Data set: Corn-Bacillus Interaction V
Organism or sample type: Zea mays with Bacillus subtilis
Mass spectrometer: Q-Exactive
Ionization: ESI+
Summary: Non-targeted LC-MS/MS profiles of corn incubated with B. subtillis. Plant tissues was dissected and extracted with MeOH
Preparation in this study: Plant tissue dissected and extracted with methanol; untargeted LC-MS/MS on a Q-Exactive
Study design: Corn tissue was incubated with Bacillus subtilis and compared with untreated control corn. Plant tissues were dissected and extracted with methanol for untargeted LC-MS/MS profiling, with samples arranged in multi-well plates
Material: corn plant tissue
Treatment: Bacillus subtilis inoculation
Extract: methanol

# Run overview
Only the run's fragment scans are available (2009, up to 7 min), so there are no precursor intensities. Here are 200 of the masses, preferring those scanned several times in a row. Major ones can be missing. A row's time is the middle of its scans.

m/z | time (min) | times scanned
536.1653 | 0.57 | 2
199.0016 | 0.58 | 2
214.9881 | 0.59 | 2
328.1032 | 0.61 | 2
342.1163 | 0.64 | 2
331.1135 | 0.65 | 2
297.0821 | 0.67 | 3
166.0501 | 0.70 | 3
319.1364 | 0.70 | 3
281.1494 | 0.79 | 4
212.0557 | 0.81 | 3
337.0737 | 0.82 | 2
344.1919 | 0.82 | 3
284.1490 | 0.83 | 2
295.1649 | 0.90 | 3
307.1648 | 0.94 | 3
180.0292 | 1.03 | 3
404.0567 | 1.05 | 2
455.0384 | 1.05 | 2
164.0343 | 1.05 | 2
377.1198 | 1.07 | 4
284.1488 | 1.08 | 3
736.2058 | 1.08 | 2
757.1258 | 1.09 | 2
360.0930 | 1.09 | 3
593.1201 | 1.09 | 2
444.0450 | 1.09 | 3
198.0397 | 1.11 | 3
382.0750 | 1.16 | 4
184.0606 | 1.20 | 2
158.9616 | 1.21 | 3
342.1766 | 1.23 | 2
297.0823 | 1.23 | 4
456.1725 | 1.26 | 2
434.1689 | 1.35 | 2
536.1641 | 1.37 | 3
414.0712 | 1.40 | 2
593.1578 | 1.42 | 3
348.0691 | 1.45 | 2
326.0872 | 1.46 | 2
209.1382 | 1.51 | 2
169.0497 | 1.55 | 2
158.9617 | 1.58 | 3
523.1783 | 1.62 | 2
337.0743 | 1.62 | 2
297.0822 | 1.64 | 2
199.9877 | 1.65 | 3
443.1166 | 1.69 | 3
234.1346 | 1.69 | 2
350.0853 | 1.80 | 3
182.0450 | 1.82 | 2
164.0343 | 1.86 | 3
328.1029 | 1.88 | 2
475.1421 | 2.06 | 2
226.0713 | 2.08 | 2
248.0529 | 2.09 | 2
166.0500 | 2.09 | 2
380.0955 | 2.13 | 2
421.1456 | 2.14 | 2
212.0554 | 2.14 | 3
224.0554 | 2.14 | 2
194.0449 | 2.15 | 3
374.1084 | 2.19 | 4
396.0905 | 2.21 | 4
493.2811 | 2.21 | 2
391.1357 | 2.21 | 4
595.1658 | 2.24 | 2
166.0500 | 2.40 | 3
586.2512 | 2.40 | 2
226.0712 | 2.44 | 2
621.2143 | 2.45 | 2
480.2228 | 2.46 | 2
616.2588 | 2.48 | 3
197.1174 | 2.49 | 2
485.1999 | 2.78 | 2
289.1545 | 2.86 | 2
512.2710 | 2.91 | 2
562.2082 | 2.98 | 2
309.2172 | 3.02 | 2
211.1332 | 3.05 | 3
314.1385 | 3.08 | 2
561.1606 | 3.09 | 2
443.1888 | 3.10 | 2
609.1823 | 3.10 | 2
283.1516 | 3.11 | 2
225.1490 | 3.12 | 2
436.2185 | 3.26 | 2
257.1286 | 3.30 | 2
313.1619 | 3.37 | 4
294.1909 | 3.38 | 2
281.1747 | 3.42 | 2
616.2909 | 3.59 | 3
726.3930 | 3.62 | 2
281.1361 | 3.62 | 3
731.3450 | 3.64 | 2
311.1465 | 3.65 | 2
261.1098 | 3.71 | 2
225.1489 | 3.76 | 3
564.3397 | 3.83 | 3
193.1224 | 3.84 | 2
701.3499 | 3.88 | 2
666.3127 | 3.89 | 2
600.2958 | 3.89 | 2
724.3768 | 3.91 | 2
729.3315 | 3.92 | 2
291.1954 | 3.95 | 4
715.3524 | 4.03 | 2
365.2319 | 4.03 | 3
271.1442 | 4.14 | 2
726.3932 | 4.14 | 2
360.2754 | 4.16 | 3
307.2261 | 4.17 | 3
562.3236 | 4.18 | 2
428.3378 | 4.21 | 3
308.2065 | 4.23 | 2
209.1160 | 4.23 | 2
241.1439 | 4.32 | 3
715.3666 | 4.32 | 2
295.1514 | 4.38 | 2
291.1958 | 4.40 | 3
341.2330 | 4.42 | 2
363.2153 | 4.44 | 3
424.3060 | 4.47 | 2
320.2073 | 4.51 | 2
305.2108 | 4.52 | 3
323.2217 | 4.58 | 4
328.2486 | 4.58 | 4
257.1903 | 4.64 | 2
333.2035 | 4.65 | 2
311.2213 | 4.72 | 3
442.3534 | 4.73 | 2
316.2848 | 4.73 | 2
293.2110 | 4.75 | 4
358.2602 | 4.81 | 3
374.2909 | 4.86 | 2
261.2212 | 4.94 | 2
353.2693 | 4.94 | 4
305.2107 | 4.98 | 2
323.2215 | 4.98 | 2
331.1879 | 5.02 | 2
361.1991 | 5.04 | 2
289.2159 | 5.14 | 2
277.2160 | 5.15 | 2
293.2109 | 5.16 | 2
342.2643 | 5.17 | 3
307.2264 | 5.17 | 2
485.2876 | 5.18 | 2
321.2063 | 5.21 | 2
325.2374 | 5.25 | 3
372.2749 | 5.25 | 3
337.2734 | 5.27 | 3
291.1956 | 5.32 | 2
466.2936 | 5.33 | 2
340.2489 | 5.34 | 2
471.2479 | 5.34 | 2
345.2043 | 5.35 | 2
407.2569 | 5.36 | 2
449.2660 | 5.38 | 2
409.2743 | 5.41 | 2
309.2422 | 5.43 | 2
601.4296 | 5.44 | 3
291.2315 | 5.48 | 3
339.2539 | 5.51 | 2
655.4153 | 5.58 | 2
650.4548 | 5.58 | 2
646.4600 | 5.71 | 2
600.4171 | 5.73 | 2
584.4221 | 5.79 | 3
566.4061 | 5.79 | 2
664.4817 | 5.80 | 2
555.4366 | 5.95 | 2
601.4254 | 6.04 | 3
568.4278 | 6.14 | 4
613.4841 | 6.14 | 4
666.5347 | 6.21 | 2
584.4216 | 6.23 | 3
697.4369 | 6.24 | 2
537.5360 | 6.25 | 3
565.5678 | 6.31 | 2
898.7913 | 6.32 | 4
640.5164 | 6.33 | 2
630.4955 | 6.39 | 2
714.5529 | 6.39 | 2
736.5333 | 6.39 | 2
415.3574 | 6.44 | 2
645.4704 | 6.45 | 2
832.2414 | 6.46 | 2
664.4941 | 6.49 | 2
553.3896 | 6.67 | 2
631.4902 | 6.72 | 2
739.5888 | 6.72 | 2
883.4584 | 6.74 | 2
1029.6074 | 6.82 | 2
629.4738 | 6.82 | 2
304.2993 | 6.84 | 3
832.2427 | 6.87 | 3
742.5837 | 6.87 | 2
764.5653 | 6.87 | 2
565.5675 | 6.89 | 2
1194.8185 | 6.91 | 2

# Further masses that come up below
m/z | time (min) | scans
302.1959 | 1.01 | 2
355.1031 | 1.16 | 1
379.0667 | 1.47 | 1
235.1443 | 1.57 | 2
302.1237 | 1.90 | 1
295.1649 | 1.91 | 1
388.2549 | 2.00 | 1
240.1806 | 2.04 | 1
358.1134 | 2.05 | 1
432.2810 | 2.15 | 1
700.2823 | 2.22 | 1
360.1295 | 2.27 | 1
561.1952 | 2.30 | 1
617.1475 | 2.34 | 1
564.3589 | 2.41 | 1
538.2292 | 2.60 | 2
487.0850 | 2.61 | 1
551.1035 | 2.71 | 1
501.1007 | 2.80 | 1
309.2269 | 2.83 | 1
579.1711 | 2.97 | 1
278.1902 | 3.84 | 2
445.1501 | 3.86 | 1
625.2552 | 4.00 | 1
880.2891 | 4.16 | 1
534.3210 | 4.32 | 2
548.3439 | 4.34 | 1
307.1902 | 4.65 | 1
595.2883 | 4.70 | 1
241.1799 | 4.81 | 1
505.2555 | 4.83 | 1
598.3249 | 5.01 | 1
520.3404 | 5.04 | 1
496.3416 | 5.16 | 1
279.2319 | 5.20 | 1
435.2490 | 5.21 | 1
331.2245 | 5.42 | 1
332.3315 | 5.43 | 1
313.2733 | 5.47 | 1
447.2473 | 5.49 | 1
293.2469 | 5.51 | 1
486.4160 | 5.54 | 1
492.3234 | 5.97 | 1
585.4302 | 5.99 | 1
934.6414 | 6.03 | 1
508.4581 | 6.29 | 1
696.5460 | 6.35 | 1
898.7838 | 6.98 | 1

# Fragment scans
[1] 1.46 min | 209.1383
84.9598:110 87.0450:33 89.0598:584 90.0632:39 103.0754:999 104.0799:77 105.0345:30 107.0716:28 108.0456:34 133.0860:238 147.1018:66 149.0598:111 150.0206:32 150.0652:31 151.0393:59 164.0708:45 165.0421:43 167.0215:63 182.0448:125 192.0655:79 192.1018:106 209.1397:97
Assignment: [M+H]+ of C9H20O5; best candidate, uncertain: COCCOCCOCCOCCO. Class: Organooxygen compounds.
Ranked candidates for C9H20O5 [M+H]+:
  COCCOCCOCCOCCO (0.68)
  something else (0.32)
Peaks:
  89.0598 C4H9O2+ (C5H12O3 lost)
  103.0754 C5H11O2+ (C4H10O3 lost)
  133.0860 C6H13O3+ (C3H8O2 lost)
  147.1018 C7H15O3+ (C2H6O2 lost)
  209.1397 precursor

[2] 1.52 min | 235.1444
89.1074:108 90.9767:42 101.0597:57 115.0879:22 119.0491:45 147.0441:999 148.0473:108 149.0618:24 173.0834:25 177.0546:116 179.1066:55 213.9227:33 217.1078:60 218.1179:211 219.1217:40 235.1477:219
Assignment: Formula C13H18N2O2, ion [M+H]+. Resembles Coumaroyl putrescin (NCCCCNC(=O)C=Cc1ccc(O)cc1) but not peak for peak; possibly an isomer. Belongs to Phenylpropanoids and polyketides / Cinnamic acids and derivatives.
Peaks:
  89.1074 C4H13N2+ (C9H6O2 lost)
  119.0491 C8H7O+ (C5H12N2O lost)
  147.0441 C9H7O2+ (C4H12N2 lost)
  218.1179 C13H16NO2+ (NH3 lost)

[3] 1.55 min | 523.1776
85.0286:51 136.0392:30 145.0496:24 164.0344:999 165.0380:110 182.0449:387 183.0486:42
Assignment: DIBOA + O-Hex-Hex, O=C1C(OC2OC(CO)C(OC3OC(CO)C(O)C(O)C3O)C(O)C2O)Oc2ccccc2N1O or a close isomer (C20H27NO14, [M+NH4]+). Class: Benzoxazines.
Ranked candidates for C20H27NO14 [M+NH4]+:
  DIBOA + O-Hex-Hex, O=C1C(OC2OC(CO)C(OC3OC(CO)C(O)C(O)C3O)C(O)C2O)Oc2ccccc2N1O (0.37)
  O=C1C(OC2OC(COC3OC(CO)C(O)C(O)C3O)C(O)C(O)C2O)Oc2ccccc2N1O (in silico) (0.03)
  something else (0.60)
Peaks:
  85.0286 C4H5O2+
  164.0344 C8H6NO3+
  182.0449 C8H8NO4+

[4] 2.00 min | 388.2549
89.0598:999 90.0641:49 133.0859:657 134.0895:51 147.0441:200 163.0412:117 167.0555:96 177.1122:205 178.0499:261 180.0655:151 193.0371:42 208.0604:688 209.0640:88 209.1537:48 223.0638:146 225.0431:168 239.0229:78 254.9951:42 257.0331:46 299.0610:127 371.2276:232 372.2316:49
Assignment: [M+NH4]+ of C16H34O9, probably Octaethylene glycol, OCCOCCOCCOCCOCCOCCOCCOCCO.
Ranked candidates for C16H34O9 [M+NH4]+:
  Octaethylene glycol, OCCOCCOCCOCCOCCOCCOCCOCCO (0.83)
  something else (0.17)
Peaks:
  89.0598 C4H9O2+
  133.0859 C6H13O3+
  147.0441 C9H7O2+
  167.0555 C5H11O6+
  177.1122 C8H17O4+
  180.0655 C9H10NO3+
  209.1537 C13H21O2+
  371.2276 C16H35O9+ (NH3 lost)

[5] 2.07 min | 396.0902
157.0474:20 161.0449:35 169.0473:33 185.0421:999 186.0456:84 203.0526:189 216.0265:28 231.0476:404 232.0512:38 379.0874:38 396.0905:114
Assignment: Likely DIMBOA + O-Hex, COc1ccc2c(c1)OC(OC1OC(CO)C(O)C(O)C1O)C(=O)N2O or a close isomer (C15H19NO10, [M+Na]+).
Peaks:
  185.0421 C6H10NaO5+
  203.0526 C6H12NaO6+ (C9H7NO4 lost)
  231.0476 C7H12NaO7+ (C8H7NO3 lost)
  396.0905 precursor

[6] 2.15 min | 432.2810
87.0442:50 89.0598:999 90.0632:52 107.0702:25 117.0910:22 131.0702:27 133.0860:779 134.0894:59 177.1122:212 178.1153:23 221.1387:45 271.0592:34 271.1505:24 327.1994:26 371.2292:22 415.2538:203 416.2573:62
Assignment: [M+NH4]+ of C18H38O10, probably Nonaethylene glycol, OCCOCCOCCOCCOCCOCCOCCOCCOCCO. Class: Organooxygen compounds.
Ranked candidates for C18H38O10 [M+NH4]+:
  Nonaethylene glycol, OCCOCCOCCOCCOCCOCCOCCOCCOCCO (0.87)
  something else (0.13)
Peaks:
  87.0442 C4H7O2+
  89.0598 C4H9O2+
  133.0860 C6H13O3+
  177.1122 C8H17O4+
  221.1387 C10H21O5+
  415.2538 C18H39O10+ (NH3 lost)

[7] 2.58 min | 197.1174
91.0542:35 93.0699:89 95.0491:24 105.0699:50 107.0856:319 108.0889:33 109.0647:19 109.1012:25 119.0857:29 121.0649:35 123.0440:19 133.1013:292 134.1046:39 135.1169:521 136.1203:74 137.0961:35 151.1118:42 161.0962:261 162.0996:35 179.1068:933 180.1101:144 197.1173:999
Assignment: Neutral formula C11H16O3 ([M+H]+); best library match Loliolide, SMILES C12=CC(=O)OC1(C)CC(O)CC2(C)C.
Peaks:
  91.0542 C7H7+ (C4H10O3 lost)
  93.0699 C7H9+ (C4H8O3 lost)
  95.0491 C6H7O+ (C5H10O2 lost)
  105.0699 C8H9+ (C3H8O3 lost)
  107.0856 C8H11+ (C3H6O3 lost)
  109.0647 C7H9O+ (C4H8O2 lost)
  109.1012 C8H13+ (C3H4O3 lost)
  119.0857 C9H11+ (C2H6O3 lost)
  121.0649 C8H9O+ (C3H8O2 lost)
  123.0440 C7H7O2+ (C4H10O lost)
  133.1013 C10H13+ (CH2O2 + H2O lost)
  135.1169 C10H15+ (CH2O3 lost)
  137.0961 C9H13O+ (C2H4O2 lost)
  151.1118 C10H15O+ (CH2O2 lost)
  161.0962 C11H13O+ (2 H2O lost)
  179.1068 C11H15O2+ (H2O lost)
  197.1173 precursor

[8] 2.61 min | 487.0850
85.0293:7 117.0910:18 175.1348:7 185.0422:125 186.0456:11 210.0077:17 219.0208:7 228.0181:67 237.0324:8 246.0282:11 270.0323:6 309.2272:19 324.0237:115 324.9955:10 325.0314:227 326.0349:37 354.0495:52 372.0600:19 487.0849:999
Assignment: Hyperoside, O=c1c(OC2OC(CO)C(O)C(O)C2O)c(-c2ccc(O)c(O)c2)oc2cc(O)cc(O)c12 or a close isomer (C21H20O12, [M+Na]+). Class: Flavonoids.
Peaks:
  117.0910 C6H13O2+
  185.0422 C6H10NaO5+
  324.0237 C15H9NaO7+•
  325.0314 C15H10NaO7+ (C6H10O5 lost)
  487.0849 precursor

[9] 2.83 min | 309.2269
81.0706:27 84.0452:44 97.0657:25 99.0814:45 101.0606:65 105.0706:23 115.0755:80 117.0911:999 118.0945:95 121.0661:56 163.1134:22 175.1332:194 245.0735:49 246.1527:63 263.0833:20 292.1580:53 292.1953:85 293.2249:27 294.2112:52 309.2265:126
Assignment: Tentatively PPG (5), CC(O)COC(C)COC(C)COC(C)COC(C)CO or a related isomer (C15H32O6, [M+H]+). Class: Organooxygen compounds.
Ranked candidates for C15H32O6 [M+H]+:
  PPG (5), CC(O)COC(C)COC(C)COC(C)COC(C)CO (0.23)
  OCCCOCCCOCCCOCCCOCCCO (0.09)
  CC(O)COCC(C)OC(C)COCC(C)OC(C)CO (0.03)
  something else (0.65)
Peaks:
  99.0814 C6H11O+
  101.0606 C5H9O2+
  115.0755 C6H11O2+
  117.0911 C6H13O2+ (C9H20O4 lost)
  175.1332 C9H19O3+ (C6H14O3 lost)
  309.2265 precursor

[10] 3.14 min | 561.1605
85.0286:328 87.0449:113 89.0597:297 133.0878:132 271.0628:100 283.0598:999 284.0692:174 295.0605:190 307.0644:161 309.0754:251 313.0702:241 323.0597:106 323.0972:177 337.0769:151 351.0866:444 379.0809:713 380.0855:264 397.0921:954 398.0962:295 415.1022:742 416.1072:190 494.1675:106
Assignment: cassiaoccidentalin A, CC1OC(c2c(O)cc3oc(-c4ccc(O)cc4)cc(=O)c3c2O)C(OC2OC(C)C(O)C(O)C2O)C(=O)C1O or a close isomer (C27H28O13, [M+H]+). Class: Flavonoids.
Ranked candidates for C27H28O13 [M+H]+:
  cassiaoccidentalin A, CC1OC(c2c(O)cc3oc(-c4ccc(O)cc4)cc(=O)c3c2O)C(OC2OC(C)C(O)C(O)C2O)C(=O)C1O (0.17)
  CC1OC(c2c(O)cc(O)c3c(=O)cc(-c4ccc(O)cc4)oc23)C(OC2OC(C)C(O)C(O)C2O)C(=O)C1O (0.04)
  something else (0.79)
Peaks:
  85.0286 C4H5O2+
  87.0449 C4H7O2+
  89.0597 C4H9O2+
  283.0598 C16H11O5+
  284.0692 C16H12O5+•
  295.0605 C17H11O5+
  309.0754 C18H13O5+
  313.0702 C17H13O6+
  323.0597 C11H15O11+
  323.0972 C12H19O10+
  337.0769 C12H17O11+
  351.0866 C20H15O6+
  379.0809 C21H15O7+ (C6H14O6 lost)
  397.0921 C21H17O8+ (C6H12O5 lost)
  415.1022 C21H19O9+ (C6H10O4 lost)

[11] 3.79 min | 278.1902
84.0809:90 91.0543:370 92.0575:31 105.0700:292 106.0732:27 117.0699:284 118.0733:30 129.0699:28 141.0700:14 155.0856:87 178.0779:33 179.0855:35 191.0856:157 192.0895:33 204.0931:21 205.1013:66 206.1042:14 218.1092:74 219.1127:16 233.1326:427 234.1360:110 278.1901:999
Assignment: C20H23N, seen as [M+H]+. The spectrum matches Amitriptyline, CN(C)CCC=C1c2ccccc2CCc2ccccc21 (MSI level 2).
Peaks:
  84.0809 C5H10N+ (C15H14 lost)
  91.0543 C7H7+ benzyl/tropylium
  105.0700 C8H9+ (C12H15N lost)
  117.0699 C9H9+ (C11H15N lost)
  129.0699 C10H9+ (C10H15N lost)
  141.0700 C11H9+ (C9H15N lost)
  155.0856 C12H11+ (C8H13N lost)
  179.0855 C14H11+ (C6H13N lost)
  191.0856 C15H11+ (C5H13N lost)
  205.1013 C16H13+ (C4H11N lost)
  218.1092 C17H14+•
  233.1326 C18H17+ (C2H7N lost)
  278.1901 precursor

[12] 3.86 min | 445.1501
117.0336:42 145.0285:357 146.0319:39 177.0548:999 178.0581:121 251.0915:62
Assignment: [M+H]+ of C23H24O9; best candidate, uncertain: Diferuloyl glycerol, COc1cc(C=CC(=O)OCC(O)COC(=O)C=Cc2ccc(O)c(OC)c2)ccc1O. Class: Cinnamic acids and derivatives.
Ranked candidates for C23H24O9 [M+H]+:
  Diferuloyl glycerol, COc1cc(C=CC(=O)OCC(O)COC(=O)C=Cc2ccc(O)c(OC)c2)ccc1O (0.61)
  1,2-diferuloyl-glycerol, COc1cc(C=CC(=O)OCC(CO)OC(=O)C=Cc2ccc(O)c(OC)c2)ccc1O (0.26)
  something else (0.13)
Peaks:
  117.0336 C8H5O+
  145.0285 C9H5O2+
  177.0548 C10H9O3+
  251.0915 C13H15O5+ (C10H10O4 lost)

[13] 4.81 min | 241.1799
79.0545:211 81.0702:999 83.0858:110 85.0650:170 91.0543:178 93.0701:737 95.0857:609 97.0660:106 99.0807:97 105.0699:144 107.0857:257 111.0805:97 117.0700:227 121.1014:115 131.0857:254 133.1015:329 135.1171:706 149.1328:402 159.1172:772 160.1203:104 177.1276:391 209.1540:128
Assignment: Tentatively the lipid FA 12:2;O ethyl ester (C14H24O3, [M+H]+).
Peaks:
  79.0545 C6H7+ (C8H18O3 lost)
  81.0702 C6H9+ (C8H16O3 lost)
  83.0858 C6H11+ (C8H14O3 lost)
  85.0650 C5H9O+ (C9H16O2 lost)
  91.0543 C7H7+
  93.0701 C7H9+ (C7H16O3 lost)
  95.0857 C7H11+ (C7H14O3 lost)
  99.0807 C6H11O+ (C8H14O2 lost)
  105.0699 C8H9+
  107.0857 C8H11+ (C6H14O3 lost)
  111.0805 C7H11O+ (C7H14O2 lost)
  117.0700 C9H9+
  131.0857 C10H11+
  135.1171 C10H15+ (C4H10O3 lost)
  149.1328 C11H17+ (C3H8O3 lost)
  159.1172 C12H15+
  177.1276 C12H17O+
  209.1540 C13H21O2+ (CH4O lost)

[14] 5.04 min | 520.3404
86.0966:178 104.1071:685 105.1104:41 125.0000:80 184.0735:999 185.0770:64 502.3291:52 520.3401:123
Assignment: Level 3: LPC 18:2 | C26H50NO7P | [M+H]+.
Peaks:
  86.0966 C5H12N+
  104.1071 C5H14NO+
  125.0000 C2H6O4P+
  184.0735 C5H15NO4P+
  502.3291 C26H49NO6P+ (H2O lost)
  520.3401 precursor

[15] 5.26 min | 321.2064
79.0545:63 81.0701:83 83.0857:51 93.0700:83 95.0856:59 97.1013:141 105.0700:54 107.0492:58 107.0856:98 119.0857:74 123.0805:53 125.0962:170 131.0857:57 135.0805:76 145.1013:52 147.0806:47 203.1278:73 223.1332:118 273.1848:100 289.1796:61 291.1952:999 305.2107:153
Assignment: Tentatively the lipid FA 18:5;O2 methyl ester (C19H28O4, [M+H]+).
Peaks:
  79.0545 C6H7+
  81.0701 C6H9+
  83.0857 C6H11+
  93.0700 C7H9+
  95.0856 C7H11+
  97.1013 C7H13+
  105.0700 C8H9+
  107.0492 C7H7O+
  107.0856 C8H11+
  119.0857 C9H11+
  123.0805 C8H11O+ (C11H18O3 lost)
  125.0962 C8H13O+ (C11H16O3 lost)
  131.0857 C10H11+ (C9H18O4 lost)
  135.0805 C9H11O+ (C10H18O3 lost)
  145.1013 C11H13+ (C8H16O4 lost)
  147.0806 C10H11O+ (C9H18O3 lost)
  203.1278 C10H19O4+ (C9H10 lost)
  223.1332 C13H19O3+ (C6H10O lost)
  273.1848 C18H25O2+ (CH4O2 lost)
  289.1796 C18H25O3+ (CH4O lost)
  291.1952 C18H27O3+ (CH2O lost)

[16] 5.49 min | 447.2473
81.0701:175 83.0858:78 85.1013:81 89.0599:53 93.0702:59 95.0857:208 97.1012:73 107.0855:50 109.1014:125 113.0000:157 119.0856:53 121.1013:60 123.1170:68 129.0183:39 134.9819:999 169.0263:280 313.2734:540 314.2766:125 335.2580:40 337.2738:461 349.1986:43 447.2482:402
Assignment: Tentatively CCCCCCCCCCCCCCCC(=O)OCC(O)COP(=O)(O)OC or a related isomer (C20H41O7P, [M+Na]+). Class: Glycerophospholipids.
Ranked candidates for C20H41O7P [M+Na]+:
  CCCCCCCCCCCCCCCC(=O)OCC(O)COP(=O)(O)OC (0.41)
  CCCCCCCCCCCCCCCC(=O)OC(CO)COP(=O)(O)OC (in silico) (0.03)
  something else (0.56)
Peaks:
  81.0701 C6H9+
  83.0858 C6H11+
  85.1013 C6H13+
  89.0599 C4H9O2+
  93.0702 C7H9+
  95.0857 C7H11+
  97.1012 C7H13+
  107.0855 C8H11+
  109.1014 C8H13+
  119.0856 C9H11+
  123.1170 C9H15+
  134.9819 CH5NaO4P+
  313.2734 C19H37O3+ (CH4NaO4P lost)
  335.2580 C19H36NaO3+ (CH5O4P lost)
  447.2482 precursor

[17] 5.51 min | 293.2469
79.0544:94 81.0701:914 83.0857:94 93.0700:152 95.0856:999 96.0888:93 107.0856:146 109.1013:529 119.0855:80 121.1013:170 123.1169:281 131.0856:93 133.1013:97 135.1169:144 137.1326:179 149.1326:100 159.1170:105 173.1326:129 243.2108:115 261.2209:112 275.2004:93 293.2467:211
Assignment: Tentatively the lipid FA 18:3 methyl ester (C19H32O2, [M+H]+).
Peaks:
  79.0544 C6H7+
  81.0701 C6H9+
  83.0857 C6H11+
  93.0700 C7H9+
  95.0856 C7H11+ (C12H22O2 lost)
  107.0856 C8H11+ (C11H22O2 lost)
  109.1013 C8H13+ (C11H20O2 lost)
  119.0855 C9H11+ (C10H22O2 lost)
  123.1169 C9H15+ (C10H18O2 lost)
  131.0856 C10H11+
  133.1013 C10H13+ (C9H20O2 lost)
  135.1169 C10H15+ (C9H18O2 lost)
  137.1326 C10H17+ (C9H16O2 lost)
  149.1326 C11H17+ (C8H16O2 lost)
  159.1170 C12H15+
  243.2108 C18H27+
  261.2209 C18H29O+ (CH4O lost)
  293.2467 precursor

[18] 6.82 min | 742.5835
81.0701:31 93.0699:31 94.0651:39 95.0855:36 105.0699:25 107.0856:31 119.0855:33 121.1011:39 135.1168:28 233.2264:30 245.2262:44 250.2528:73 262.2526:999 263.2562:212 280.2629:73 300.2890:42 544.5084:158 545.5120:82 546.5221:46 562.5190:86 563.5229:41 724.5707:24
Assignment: Lipid HexCer 36:2;O3 (C42H79NO9, [M+H]+); chains and positions are not fixed.
Peaks:
  245.2262 C18H29+
  250.2528 C17H32N+
  262.2526 C18H32N+
  280.2629 C18H34NO+
  300.2890 C18H38NO2+
  544.5084 C36H66NO2+ (C6H14O7 lost)
  546.5221 C36H68NO2+ (C6H12O7 lost)
  562.5190 C36H68NO3+ (C6H12O6 lost)

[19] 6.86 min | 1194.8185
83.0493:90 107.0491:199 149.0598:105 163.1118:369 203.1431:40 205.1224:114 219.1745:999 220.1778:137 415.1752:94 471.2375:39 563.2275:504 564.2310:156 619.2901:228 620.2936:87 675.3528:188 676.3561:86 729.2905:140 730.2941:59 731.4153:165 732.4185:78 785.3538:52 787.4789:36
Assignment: [M+NH4]+ of C73H108O12, probably Antioxidant 1010, CC(C)(C)c1cc(CCC(=O)OCC(COC(=O)CCc2cc(C(C)(C)C)c(O)c(C(C)(C)C)c2)(COC(=O)CCc2cc(C(C)(C)C)c(O)c(C(C)(C)C)c2)COC(=O)CCc2cc(C(C)(C)C)c(O)c(C(C)(C)C)c2)cc(C(C)(C)C)c1O.
Ranked candidates for C73H108O12 [M+NH4]+:
  Antioxidant 1010, CC(C)(C)c1cc(CCC(=O)OCC(COC(=O)CCc2cc(C(C)(C)C)c(O)c(C(C)(C)C)c2)(COC(=O)CCc2cc(C(C)(C)C)c(O)c(C(C)(C)C)c2)COC(=O)CCc2cc(C(C)(C)C)c(O)c(C(C)(C)C)c2)cc(C(C)(C)C)c1O (0.84)
  something else (0.16)
Peaks:
  83.0493 C5H7O+
  107.0491 C7H7O+ hydroxybenzyl
  149.0598 C9H9O2+
  163.1118 C11H15O+
  203.1431 C14H19O+
  205.1224 C13H17O2+
  219.1745 C15H23O+
  415.1752 C23H27O7+
  675.3528 C40H51O9+
  729.2905 C41H45O12+
  731.4153 C44H59O9+
  785.3538 C45H53O12+

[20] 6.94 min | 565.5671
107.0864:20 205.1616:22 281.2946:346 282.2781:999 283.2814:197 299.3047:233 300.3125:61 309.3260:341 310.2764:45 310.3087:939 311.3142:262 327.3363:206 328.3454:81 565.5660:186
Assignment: Likely N-[2-(hexadecanoylamino)ethyl]octadecanamide, CCCCCCCCCCCCCCCCCC(=O)NCCNC(=O)CCCCCCCCCCCCCCC or a close isomer (C36H72N2O2, [M+H]+). Class: Fatty Acyls.
Peaks:
  281.2946 C18H37N2+
  282.2781 C18H36NO+
  299.3047 C18H39N2O+
  309.3260 C20H41N2+
  327.3363 C20H43N2O+
  565.5660 precursor

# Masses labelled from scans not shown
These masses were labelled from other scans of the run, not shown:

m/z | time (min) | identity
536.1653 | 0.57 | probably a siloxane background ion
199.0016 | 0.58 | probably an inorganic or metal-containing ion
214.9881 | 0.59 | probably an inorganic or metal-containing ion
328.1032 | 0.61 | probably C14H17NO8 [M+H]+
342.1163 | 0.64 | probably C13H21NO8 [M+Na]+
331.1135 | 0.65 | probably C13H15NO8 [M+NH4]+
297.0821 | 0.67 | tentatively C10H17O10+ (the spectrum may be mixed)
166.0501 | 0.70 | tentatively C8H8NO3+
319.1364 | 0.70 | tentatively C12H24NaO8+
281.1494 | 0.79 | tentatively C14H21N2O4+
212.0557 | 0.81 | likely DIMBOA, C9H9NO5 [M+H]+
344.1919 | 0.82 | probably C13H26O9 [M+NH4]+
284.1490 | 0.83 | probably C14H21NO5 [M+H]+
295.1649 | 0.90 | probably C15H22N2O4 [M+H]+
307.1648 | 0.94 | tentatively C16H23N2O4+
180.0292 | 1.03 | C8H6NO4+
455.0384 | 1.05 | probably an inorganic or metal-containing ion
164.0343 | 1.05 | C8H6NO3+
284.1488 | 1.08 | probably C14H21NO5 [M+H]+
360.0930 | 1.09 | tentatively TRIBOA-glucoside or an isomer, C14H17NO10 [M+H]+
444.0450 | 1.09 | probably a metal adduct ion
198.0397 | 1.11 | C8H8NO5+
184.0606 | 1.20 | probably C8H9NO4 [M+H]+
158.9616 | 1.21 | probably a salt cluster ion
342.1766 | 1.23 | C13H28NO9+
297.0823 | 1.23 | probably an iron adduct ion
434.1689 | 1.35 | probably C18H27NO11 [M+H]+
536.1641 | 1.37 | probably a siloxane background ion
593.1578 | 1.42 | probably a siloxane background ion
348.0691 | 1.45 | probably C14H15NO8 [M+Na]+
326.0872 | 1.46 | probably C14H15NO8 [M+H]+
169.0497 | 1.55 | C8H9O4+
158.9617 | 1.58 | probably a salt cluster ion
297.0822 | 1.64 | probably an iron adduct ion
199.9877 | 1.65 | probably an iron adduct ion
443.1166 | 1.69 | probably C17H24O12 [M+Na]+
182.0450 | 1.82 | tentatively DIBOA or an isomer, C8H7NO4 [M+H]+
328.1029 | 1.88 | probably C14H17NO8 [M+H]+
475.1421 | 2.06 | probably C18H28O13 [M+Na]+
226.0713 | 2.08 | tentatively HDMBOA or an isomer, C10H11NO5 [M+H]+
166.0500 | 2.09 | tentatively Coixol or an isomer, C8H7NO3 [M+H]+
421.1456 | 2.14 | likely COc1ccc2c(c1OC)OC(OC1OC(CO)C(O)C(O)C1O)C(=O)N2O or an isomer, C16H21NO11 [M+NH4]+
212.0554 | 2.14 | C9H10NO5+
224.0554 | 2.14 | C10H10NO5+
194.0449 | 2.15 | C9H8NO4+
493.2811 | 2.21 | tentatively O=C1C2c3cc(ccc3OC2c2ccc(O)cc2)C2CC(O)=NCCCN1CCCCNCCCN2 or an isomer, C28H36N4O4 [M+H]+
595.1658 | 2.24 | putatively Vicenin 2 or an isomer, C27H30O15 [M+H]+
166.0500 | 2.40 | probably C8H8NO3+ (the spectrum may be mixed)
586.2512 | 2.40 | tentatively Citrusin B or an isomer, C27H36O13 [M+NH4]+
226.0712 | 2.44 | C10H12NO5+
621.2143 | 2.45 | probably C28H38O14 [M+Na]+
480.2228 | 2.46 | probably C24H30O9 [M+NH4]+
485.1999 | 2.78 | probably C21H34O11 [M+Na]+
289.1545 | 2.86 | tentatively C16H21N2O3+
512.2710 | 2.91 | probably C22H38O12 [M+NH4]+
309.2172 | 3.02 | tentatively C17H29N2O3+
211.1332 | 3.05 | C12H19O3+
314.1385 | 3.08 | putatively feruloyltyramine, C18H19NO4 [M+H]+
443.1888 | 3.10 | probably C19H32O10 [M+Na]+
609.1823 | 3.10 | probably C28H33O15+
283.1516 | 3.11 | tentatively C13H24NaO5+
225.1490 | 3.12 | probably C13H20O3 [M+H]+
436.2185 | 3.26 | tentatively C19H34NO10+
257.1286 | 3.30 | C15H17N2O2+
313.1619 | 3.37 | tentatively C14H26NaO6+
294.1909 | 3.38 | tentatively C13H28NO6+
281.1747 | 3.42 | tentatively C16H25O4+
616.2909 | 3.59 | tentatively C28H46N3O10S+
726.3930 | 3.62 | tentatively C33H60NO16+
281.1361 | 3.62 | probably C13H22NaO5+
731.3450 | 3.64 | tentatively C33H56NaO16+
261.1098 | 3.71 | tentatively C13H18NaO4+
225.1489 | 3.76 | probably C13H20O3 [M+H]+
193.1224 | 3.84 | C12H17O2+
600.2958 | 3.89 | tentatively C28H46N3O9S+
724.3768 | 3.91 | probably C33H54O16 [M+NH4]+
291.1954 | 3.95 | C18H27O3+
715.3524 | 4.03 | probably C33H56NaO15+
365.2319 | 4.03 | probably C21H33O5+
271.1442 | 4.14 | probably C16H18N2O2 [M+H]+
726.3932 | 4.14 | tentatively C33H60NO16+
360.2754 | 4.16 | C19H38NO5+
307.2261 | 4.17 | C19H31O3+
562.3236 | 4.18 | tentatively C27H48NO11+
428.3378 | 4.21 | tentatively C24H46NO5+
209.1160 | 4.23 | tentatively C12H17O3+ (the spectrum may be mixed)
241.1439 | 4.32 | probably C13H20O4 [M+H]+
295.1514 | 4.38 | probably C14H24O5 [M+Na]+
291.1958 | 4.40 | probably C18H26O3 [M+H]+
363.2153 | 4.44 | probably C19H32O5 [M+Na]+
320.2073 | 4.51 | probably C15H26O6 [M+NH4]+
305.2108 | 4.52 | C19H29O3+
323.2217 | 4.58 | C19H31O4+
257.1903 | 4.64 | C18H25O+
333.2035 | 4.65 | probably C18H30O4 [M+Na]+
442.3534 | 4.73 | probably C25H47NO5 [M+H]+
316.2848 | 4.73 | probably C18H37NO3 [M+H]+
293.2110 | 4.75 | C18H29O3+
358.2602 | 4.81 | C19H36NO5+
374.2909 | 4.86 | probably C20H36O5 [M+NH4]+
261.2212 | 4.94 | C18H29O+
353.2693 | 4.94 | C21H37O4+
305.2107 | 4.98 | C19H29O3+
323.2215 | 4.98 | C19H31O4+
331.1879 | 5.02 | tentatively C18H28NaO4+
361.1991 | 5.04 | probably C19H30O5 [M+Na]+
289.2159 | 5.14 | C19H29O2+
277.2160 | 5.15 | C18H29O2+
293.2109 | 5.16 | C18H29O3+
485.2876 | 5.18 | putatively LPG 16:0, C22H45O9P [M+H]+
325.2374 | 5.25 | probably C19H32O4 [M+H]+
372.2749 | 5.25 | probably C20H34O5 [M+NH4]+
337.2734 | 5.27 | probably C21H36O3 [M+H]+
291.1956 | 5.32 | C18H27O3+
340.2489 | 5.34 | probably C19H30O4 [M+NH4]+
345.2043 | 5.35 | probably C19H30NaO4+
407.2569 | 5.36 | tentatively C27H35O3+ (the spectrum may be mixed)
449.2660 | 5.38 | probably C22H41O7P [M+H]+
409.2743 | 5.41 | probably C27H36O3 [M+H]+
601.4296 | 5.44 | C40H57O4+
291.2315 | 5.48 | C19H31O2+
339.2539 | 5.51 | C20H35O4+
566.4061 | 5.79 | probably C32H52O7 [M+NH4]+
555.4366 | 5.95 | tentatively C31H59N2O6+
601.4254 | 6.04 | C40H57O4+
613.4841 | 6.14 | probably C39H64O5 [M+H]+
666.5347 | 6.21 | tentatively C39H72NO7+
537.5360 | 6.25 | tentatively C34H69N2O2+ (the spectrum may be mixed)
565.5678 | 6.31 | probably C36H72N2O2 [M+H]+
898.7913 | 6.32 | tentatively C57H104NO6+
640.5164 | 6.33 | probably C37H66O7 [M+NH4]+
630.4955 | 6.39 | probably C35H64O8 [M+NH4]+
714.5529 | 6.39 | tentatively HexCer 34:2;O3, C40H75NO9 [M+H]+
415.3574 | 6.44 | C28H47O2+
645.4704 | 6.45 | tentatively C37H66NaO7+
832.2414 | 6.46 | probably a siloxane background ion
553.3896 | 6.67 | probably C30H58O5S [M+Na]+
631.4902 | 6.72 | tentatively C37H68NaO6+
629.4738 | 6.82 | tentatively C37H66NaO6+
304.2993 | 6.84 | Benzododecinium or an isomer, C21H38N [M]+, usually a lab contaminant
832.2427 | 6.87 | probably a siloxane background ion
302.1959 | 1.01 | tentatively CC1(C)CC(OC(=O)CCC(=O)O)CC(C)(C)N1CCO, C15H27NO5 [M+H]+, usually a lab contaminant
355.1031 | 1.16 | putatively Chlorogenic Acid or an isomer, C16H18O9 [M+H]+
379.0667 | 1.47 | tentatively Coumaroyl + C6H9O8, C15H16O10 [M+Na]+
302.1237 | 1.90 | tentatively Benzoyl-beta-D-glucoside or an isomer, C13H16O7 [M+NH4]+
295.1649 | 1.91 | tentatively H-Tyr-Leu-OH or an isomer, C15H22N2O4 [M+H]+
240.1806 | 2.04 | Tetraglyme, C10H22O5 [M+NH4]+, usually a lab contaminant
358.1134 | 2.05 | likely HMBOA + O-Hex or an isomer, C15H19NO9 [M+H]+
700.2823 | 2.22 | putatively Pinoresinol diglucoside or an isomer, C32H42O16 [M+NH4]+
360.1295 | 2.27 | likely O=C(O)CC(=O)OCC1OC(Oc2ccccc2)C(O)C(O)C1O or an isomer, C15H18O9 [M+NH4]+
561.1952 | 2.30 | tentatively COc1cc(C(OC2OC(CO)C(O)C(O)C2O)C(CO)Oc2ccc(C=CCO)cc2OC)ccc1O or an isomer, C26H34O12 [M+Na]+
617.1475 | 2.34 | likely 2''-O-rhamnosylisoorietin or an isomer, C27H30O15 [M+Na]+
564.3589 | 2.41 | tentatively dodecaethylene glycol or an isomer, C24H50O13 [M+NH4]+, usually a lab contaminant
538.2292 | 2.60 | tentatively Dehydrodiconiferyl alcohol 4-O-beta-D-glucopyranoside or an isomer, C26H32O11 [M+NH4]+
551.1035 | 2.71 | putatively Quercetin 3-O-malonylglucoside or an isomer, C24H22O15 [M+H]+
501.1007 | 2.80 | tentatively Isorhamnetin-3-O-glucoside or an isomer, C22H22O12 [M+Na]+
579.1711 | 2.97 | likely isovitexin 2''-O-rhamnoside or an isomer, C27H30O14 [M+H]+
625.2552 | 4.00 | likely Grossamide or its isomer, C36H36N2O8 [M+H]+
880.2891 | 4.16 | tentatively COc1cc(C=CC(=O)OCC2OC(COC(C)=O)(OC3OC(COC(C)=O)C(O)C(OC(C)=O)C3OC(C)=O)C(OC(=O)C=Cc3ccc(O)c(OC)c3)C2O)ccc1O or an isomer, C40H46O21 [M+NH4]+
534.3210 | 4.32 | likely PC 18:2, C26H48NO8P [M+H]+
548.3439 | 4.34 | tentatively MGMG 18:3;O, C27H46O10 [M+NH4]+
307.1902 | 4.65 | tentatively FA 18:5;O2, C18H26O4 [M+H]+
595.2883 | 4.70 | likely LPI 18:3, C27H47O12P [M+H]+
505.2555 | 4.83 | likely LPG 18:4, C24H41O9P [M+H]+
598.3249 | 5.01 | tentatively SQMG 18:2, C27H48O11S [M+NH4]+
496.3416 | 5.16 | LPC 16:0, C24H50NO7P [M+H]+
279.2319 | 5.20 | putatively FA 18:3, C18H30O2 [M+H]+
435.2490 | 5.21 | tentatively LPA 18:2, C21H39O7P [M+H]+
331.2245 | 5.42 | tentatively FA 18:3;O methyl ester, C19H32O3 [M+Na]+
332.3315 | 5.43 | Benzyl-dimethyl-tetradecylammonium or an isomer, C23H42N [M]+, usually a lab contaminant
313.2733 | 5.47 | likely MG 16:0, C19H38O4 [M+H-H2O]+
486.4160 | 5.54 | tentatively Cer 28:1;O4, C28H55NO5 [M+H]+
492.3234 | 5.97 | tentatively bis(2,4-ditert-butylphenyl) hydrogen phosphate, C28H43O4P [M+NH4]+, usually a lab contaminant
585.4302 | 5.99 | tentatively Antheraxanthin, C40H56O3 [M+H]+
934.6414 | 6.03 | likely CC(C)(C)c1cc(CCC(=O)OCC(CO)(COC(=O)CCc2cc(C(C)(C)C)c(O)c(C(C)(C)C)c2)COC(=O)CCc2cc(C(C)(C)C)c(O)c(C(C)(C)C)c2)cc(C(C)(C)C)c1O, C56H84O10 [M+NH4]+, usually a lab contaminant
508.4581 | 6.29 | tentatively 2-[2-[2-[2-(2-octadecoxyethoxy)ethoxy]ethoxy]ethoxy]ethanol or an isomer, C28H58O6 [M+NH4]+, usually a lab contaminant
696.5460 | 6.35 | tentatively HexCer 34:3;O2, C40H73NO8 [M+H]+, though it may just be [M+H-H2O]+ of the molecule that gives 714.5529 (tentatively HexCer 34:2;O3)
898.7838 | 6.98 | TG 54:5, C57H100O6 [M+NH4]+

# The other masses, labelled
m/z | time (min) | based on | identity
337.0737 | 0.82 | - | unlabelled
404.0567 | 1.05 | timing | probably [M+2Na-H]+ of the molecule that gives 360.0930 (tentatively TRIBOA-glucoside or an isomer)
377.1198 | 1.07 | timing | probably [M+NH4]+ of the molecule that gives 360.0930 (tentatively TRIBOA-glucoside or an isomer)
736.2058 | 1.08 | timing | probably [2M+NH4]+ of the molecule that gives 360.0930 (tentatively TRIBOA-glucoside or an isomer)
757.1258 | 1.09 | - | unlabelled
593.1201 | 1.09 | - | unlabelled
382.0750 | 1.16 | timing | probably [M+Na]+ of the molecule that gives 360.0930 (tentatively TRIBOA-glucoside or an isomer)
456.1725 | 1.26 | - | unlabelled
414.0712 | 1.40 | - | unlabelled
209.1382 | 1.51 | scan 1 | tentatively COCCOCCOCCOCCO, C9H20O5 [M+H]+, usually a lab contaminant
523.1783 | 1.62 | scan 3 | DIBOA + O-Hex-Hex or an isomer, C20H27NO14 [M+NH4]+
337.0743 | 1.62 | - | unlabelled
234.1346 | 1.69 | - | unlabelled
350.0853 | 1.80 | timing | probably [M+Na]+ of the molecule that gives 328.1029 (C14H17NO8)
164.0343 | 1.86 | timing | probably [M+H-H2O]+ of the molecule that gives 182.0450 (tentatively DIBOA or an isomer)
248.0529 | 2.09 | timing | probably [M+Na]+ of the molecule that gives 226.0713 (tentatively HDMBOA or an isomer)
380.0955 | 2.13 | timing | probably [M+Na]+ of the molecule that gives 358.1134 (likely HMBOA + O-Hex or an isomer)
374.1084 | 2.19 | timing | probably [M+H]+ of the molecule that gives 396.0905 (likely DIMBOA + O-Hex or an isomer)
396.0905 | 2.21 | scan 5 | likely DIMBOA + O-Hex or an isomer, C15H19NO10 [M+Na]+
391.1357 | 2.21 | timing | probably [M+NH4]+ of the molecule that gives 396.0905 (likely DIMBOA + O-Hex or an isomer)
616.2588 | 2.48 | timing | probably [M+NH4]+ of the molecule that gives 621.2143 (C28H38O14)
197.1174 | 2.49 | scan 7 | putatively Loliolide, C11H16O3 [M+H]+
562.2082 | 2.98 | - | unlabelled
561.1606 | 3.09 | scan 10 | cassiaoccidentalin A or an isomer, C27H28O13 [M+H]+
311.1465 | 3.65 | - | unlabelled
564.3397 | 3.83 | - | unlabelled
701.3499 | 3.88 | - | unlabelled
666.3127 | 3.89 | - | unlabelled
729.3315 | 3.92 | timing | probably [M+Na]+ of the molecule that gives 724.3768 (C33H54O16)
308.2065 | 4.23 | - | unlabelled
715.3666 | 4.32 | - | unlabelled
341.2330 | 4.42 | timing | probably [M+H]+ of the molecule that gives 363.2153 (C19H32O5)
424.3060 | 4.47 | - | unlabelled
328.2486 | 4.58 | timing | probably [M+NH4]+ of the molecule that gives 333.2035 (C18H30O4)
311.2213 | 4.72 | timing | probably [M+H]+ of the molecule that gives 333.2035 (C18H30O4)
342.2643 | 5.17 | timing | probably [M+NH4]+ of the molecule that gives 325.2374 (C19H32O4)
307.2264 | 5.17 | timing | probably [M+H-H2O]+ of the molecule that gives 325.2374 (C19H32O4)
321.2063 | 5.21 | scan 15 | tentatively FA 18:5;O2 methyl ester, C19H28O4 [M+H]+
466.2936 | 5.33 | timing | probably [M+NH4]+ of the molecule that gives 449.2660 (C22H41O7P)
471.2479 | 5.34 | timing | probably [M+Na]+ of the molecule that gives 449.2660 (C22H41O7P)
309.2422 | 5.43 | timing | probably [M+H]+ of the molecule that gives 331.2245 (tentatively FA 18:3;O methyl ester)
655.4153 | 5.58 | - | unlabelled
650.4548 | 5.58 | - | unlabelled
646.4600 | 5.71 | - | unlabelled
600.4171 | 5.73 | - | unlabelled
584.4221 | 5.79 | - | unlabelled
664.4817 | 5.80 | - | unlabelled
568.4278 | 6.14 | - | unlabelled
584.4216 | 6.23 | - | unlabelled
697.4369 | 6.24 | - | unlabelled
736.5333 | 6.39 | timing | probably [M+Na]+ of the molecule that gives 714.5529 (tentatively HexCer 34:2;O3)
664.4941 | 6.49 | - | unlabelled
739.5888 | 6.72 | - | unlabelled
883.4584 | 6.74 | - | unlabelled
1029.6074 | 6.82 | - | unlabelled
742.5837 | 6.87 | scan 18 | HexCer 36:2;O3, C42H79NO9 [M+H]+
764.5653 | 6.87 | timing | probably [M+Na]+ of the molecule that gives 742.5837 (HexCer 36:2;O3)
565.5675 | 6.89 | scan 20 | likely N-[2-(hexadecanoylamino)ethyl]octadecanamide or an isomer, C36H72N2O2 [M+H]+, usually a lab contaminant
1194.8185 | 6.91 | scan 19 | likely Antioxidant 1010, C73H108O12 [M+NH4]+, usually a lab contaminant
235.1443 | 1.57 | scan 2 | tentatively Coumaroyl putrescin or an isomer, C13H18N2O2 [M+H]+
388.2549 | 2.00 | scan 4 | likely Octaethylene glycol, C16H34O9 [M+NH4]+, usually a lab contaminant
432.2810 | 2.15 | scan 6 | likely Nonaethylene glycol, C18H38O10 [M+NH4]+, usually a lab contaminant
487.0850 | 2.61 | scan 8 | Hyperoside or an isomer, C21H20O12 [M+Na]+
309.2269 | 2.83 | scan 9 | tentatively PPG (5) or an isomer, C15H32O6 [M+H]+, usually a lab contaminant
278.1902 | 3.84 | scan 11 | putatively Amitriptyline, C20H23N [M+H]+
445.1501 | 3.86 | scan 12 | tentatively Diferuloyl glycerol, C23H24O9 [M+H]+
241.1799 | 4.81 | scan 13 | tentatively FA 12:2;O ethyl ester, C14H24O3 [M+H]+
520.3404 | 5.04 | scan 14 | LPC 18:2, C26H50NO7P [M+H]+
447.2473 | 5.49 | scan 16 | tentatively CCCCCCCCCCCCCCCC(=O)OCC(O)COP(=O)(O)OC or an isomer, C20H41O7P [M+Na]+
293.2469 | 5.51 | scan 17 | tentatively FA 18:3 methyl ester, C19H32O2 [M+H]+

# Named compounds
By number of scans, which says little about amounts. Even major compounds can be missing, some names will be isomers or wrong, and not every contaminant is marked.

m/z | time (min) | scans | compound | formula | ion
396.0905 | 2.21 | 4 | likely DIMBOA + O-Hex or an isomer | C15H19NO10 | [M+Na]+
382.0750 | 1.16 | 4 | tentatively TRIBOA-glucoside or an isomer | C14H17NO10 | probably [M+Na]+
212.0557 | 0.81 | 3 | likely DIMBOA | C9H9NO5 | [M+H]+
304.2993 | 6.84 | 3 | Benzododecinium or an isomer, usually a lab contaminant | C21H38N | [M]+
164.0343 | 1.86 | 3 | tentatively DIBOA or an isomer | C8H7NO4 | probably [M+H-H2O]+
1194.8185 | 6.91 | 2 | likely Antioxidant 1010, usually a lab contaminant | C73H108O12 | [M+NH4]+
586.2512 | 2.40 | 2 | tentatively Citrusin B or an isomer | C27H36O13 | [M+NH4]+
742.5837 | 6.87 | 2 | HexCer 36:2;O3 | C42H79NO9 | [M+H]+
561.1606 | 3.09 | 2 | cassiaoccidentalin A or an isomer | C27H28O13 | [M+H]+
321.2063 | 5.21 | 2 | tentatively FA 18:5;O2 methyl ester | C19H28O4 | [M+H]+
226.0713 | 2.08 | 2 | tentatively HDMBOA or an isomer | C10H11NO5 | [M+H]+
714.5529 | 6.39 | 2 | tentatively HexCer 34:2;O3 | C40H75NO9 | [M+H]+
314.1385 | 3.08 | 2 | putatively feruloyltyramine | C18H19NO4 | [M+H]+
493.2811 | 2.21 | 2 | tentatively O=C1C2c3cc(ccc3OC2c2ccc(O)cc2)C2CC(O)=NCCCN1CCCCNCCCN2 or an isomer | C28H36N4O4 | [M+H]+
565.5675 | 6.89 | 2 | likely N-[2-(hexadecanoylamino)ethyl]octadecanamide or an isomer, usually a lab contaminant | C36H72N2O2 | [M+H]+
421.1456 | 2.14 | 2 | likely COc1ccc2c(c1OC)OC(OC1OC(CO)C(O)C(O)C1O)C(=O)N2O or an isomer | C16H21NO11 | [M+NH4]+
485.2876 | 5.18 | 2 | putatively LPG 16:0 | C22H45O9P | [M+H]+
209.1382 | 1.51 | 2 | tentatively COCCOCCOCCOCCO, usually a lab contaminant | C9H20O5 | [M+H]+
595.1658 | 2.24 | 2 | putatively Vicenin 2 or an isomer | C27H30O15 | [M+H]+
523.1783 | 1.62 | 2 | DIBOA + O-Hex-Hex or an isomer | C20H27NO14 | [M+NH4]+
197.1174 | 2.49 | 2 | putatively Loliolide | C11H16O3 | [M+H]+
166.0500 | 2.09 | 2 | tentatively Coixol or an isomer | C8H7NO3 | [M+H]+
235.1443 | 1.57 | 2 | tentatively Coumaroyl putrescin or an isomer | C13H18N2O2 | [M+H]+
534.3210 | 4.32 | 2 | likely PC 18:2 | C26H48NO8P | [M+H]+
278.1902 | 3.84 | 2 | putatively Amitriptyline | C20H23N | [M+H]+
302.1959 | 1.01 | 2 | tentatively CC1(C)CC(OC(=O)CCC(=O)O)CC(C)(C)N1CCO, usually a lab contaminant | C15H27NO5 | [M+H]+
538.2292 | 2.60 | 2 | tentatively Dehydrodiconiferyl alcohol 4-O-beta-D-glucopyranoside or an isomer | C26H32O11 | [M+NH4]+
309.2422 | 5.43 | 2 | tentatively FA 18:3;O methyl ester | C19H32O3 | probably [M+H]+
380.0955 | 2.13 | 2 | likely HMBOA + O-Hex or an isomer | C15H19NO9 | probably [M+Na]+
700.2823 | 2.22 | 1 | putatively Pinoresinol diglucoside or an isomer | C32H42O16 | [M+NH4]+
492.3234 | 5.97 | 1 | tentatively bis(2,4-ditert-butylphenyl) hydrogen phosphate, usually a lab contaminant | C28H43O4P | [M+NH4]+
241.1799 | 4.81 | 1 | tentatively FA 12:2;O ethyl ester | C14H24O3 | [M+H]+
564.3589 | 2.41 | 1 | tentatively dodecaethylene glycol or an isomer, usually a lab contaminant | C24H50O13 | [M+NH4]+
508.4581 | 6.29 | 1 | tentatively 2-[2-[2-[2-(2-octadecoxyethoxy)ethoxy]ethoxy]ethoxy]ethanol or an isomer, usually a lab contaminant | C28H58O6 | [M+NH4]+
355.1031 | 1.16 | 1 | putatively Chlorogenic Acid or an isomer | C16H18O9 | [M+H]+
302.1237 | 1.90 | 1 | tentatively Benzoyl-beta-D-glucoside or an isomer | C13H16O7 | [M+NH4]+
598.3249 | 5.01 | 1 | tentatively SQMG 18:2 | C27H48O11S | [M+NH4]+
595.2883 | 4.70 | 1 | likely LPI 18:3 | C27H47O12P | [M+H]+
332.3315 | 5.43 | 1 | Benzyl-dimethyl-tetradecylammonium or an isomer, usually a lab contaminant | C23H42N | [M]+
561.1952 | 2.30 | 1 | tentatively COc1cc(C(OC2OC(CO)C(O)C(O)C2O)C(CO)Oc2ccc(C=CCO)cc2OC)ccc1O or an isomer | C26H34O12 | [M+Na]+
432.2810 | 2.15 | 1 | likely Nonaethylene glycol, usually a lab contaminant | C18H38O10 | [M+NH4]+
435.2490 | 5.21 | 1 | tentatively LPA 18:2 | C21H39O7P | [M+H]+
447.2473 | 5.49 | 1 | tentatively CCCCCCCCCCCCCCCC(=O)OCC(O)COP(=O)(O)OC or an isomer | C20H41O7P | [M+Na]+
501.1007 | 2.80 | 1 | tentatively Isorhamnetin-3-O-glucoside or an isomer | C22H22O12 | [M+Na]+
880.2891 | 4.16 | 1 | tentatively COc1cc(C=CC(=O)OCC2OC(COC(C)=O)(OC3OC(COC(C)=O)C(O)C(OC(C)=O)C3OC(C)=O)C(OC(=O)C=Cc3ccc(O)c(OC)c3)C2O)ccc1O or an isomer | C40H46O21 | [M+NH4]+
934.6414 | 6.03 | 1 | likely CC(C)(C)c1cc(CCC(=O)OCC(CO)(COC(=O)CCc2cc(C(C)(C)C)c(O)c(C(C)(C)C)c2)COC(=O)CCc2cc(C(C)(C)C)c(O)c(C(C)(C)C)c2)cc(C(C)(C)C)c1O, usually a lab contaminant | C56H84O10 | [M+NH4]+
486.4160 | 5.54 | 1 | tentatively Cer 28:1;O4 | C28H55NO5 | [M+H]+
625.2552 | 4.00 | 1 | likely Grossamide or its isomer | C36H36N2O8 | [M+H]+
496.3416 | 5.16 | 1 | LPC 16:0 | C24H50NO7P | [M+H]+
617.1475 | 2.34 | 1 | likely 2''-O-rhamnosylisoorietin or an isomer | C27H30O15 | [M+Na]+
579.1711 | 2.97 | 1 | likely isovitexin 2''-O-rhamnoside or an isomer | C27H30O14 | [M+H]+
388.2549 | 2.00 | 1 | likely Octaethylene glycol, usually a lab contaminant | C16H34O9 | [M+NH4]+
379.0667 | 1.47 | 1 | tentatively Coumaroyl + C6H9O8 | C15H16O10 | [M+Na]+
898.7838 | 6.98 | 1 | TG 54:5 | C57H100O6 | [M+NH4]+
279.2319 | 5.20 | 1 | putatively FA 18:3 | C18H30O2 | [M+H]+
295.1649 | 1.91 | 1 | tentatively H-Tyr-Leu-OH or an isomer | C15H22N2O4 | [M+H]+
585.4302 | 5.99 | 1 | tentatively Antheraxanthin | C40H56O3 | [M+H]+
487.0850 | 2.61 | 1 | Hyperoside or an isomer | C21H20O12 | [M+Na]+
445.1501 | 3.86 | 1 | tentatively Diferuloyl glycerol | C23H24O9 | [M+H]+
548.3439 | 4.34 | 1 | tentatively MGMG 18:3;O | C27H46O10 | [M+NH4]+
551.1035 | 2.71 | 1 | putatively Quercetin 3-O-malonylglucoside or an isomer | C24H22O15 | [M+H]+
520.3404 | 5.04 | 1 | LPC 18:2 | C26H50NO7P | [M+H]+
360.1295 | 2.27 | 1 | likely O=C(O)CC(=O)OCC1OC(Oc2ccccc2)C(O)C(O)C1O or an isomer | C15H18O9 | [M+NH4]+
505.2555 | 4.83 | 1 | likely LPG 18:4 | C24H41O9P | [M+H]+
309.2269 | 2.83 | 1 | tentatively PPG (5) or an isomer, usually a lab contaminant | C15H32O6 | [M+H]+
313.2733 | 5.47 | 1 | likely MG 16:0 | C19H38O4 | [M+H-H2O]+
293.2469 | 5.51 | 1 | tentatively FA 18:3 methyl ester | C19H32O2 | [M+H]+
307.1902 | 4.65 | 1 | tentatively FA 18:5;O2 | C18H26O4 | [M+H]+
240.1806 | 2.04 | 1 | Tetraglyme, usually a lab contaminant | C10H22O5 | [M+NH4]+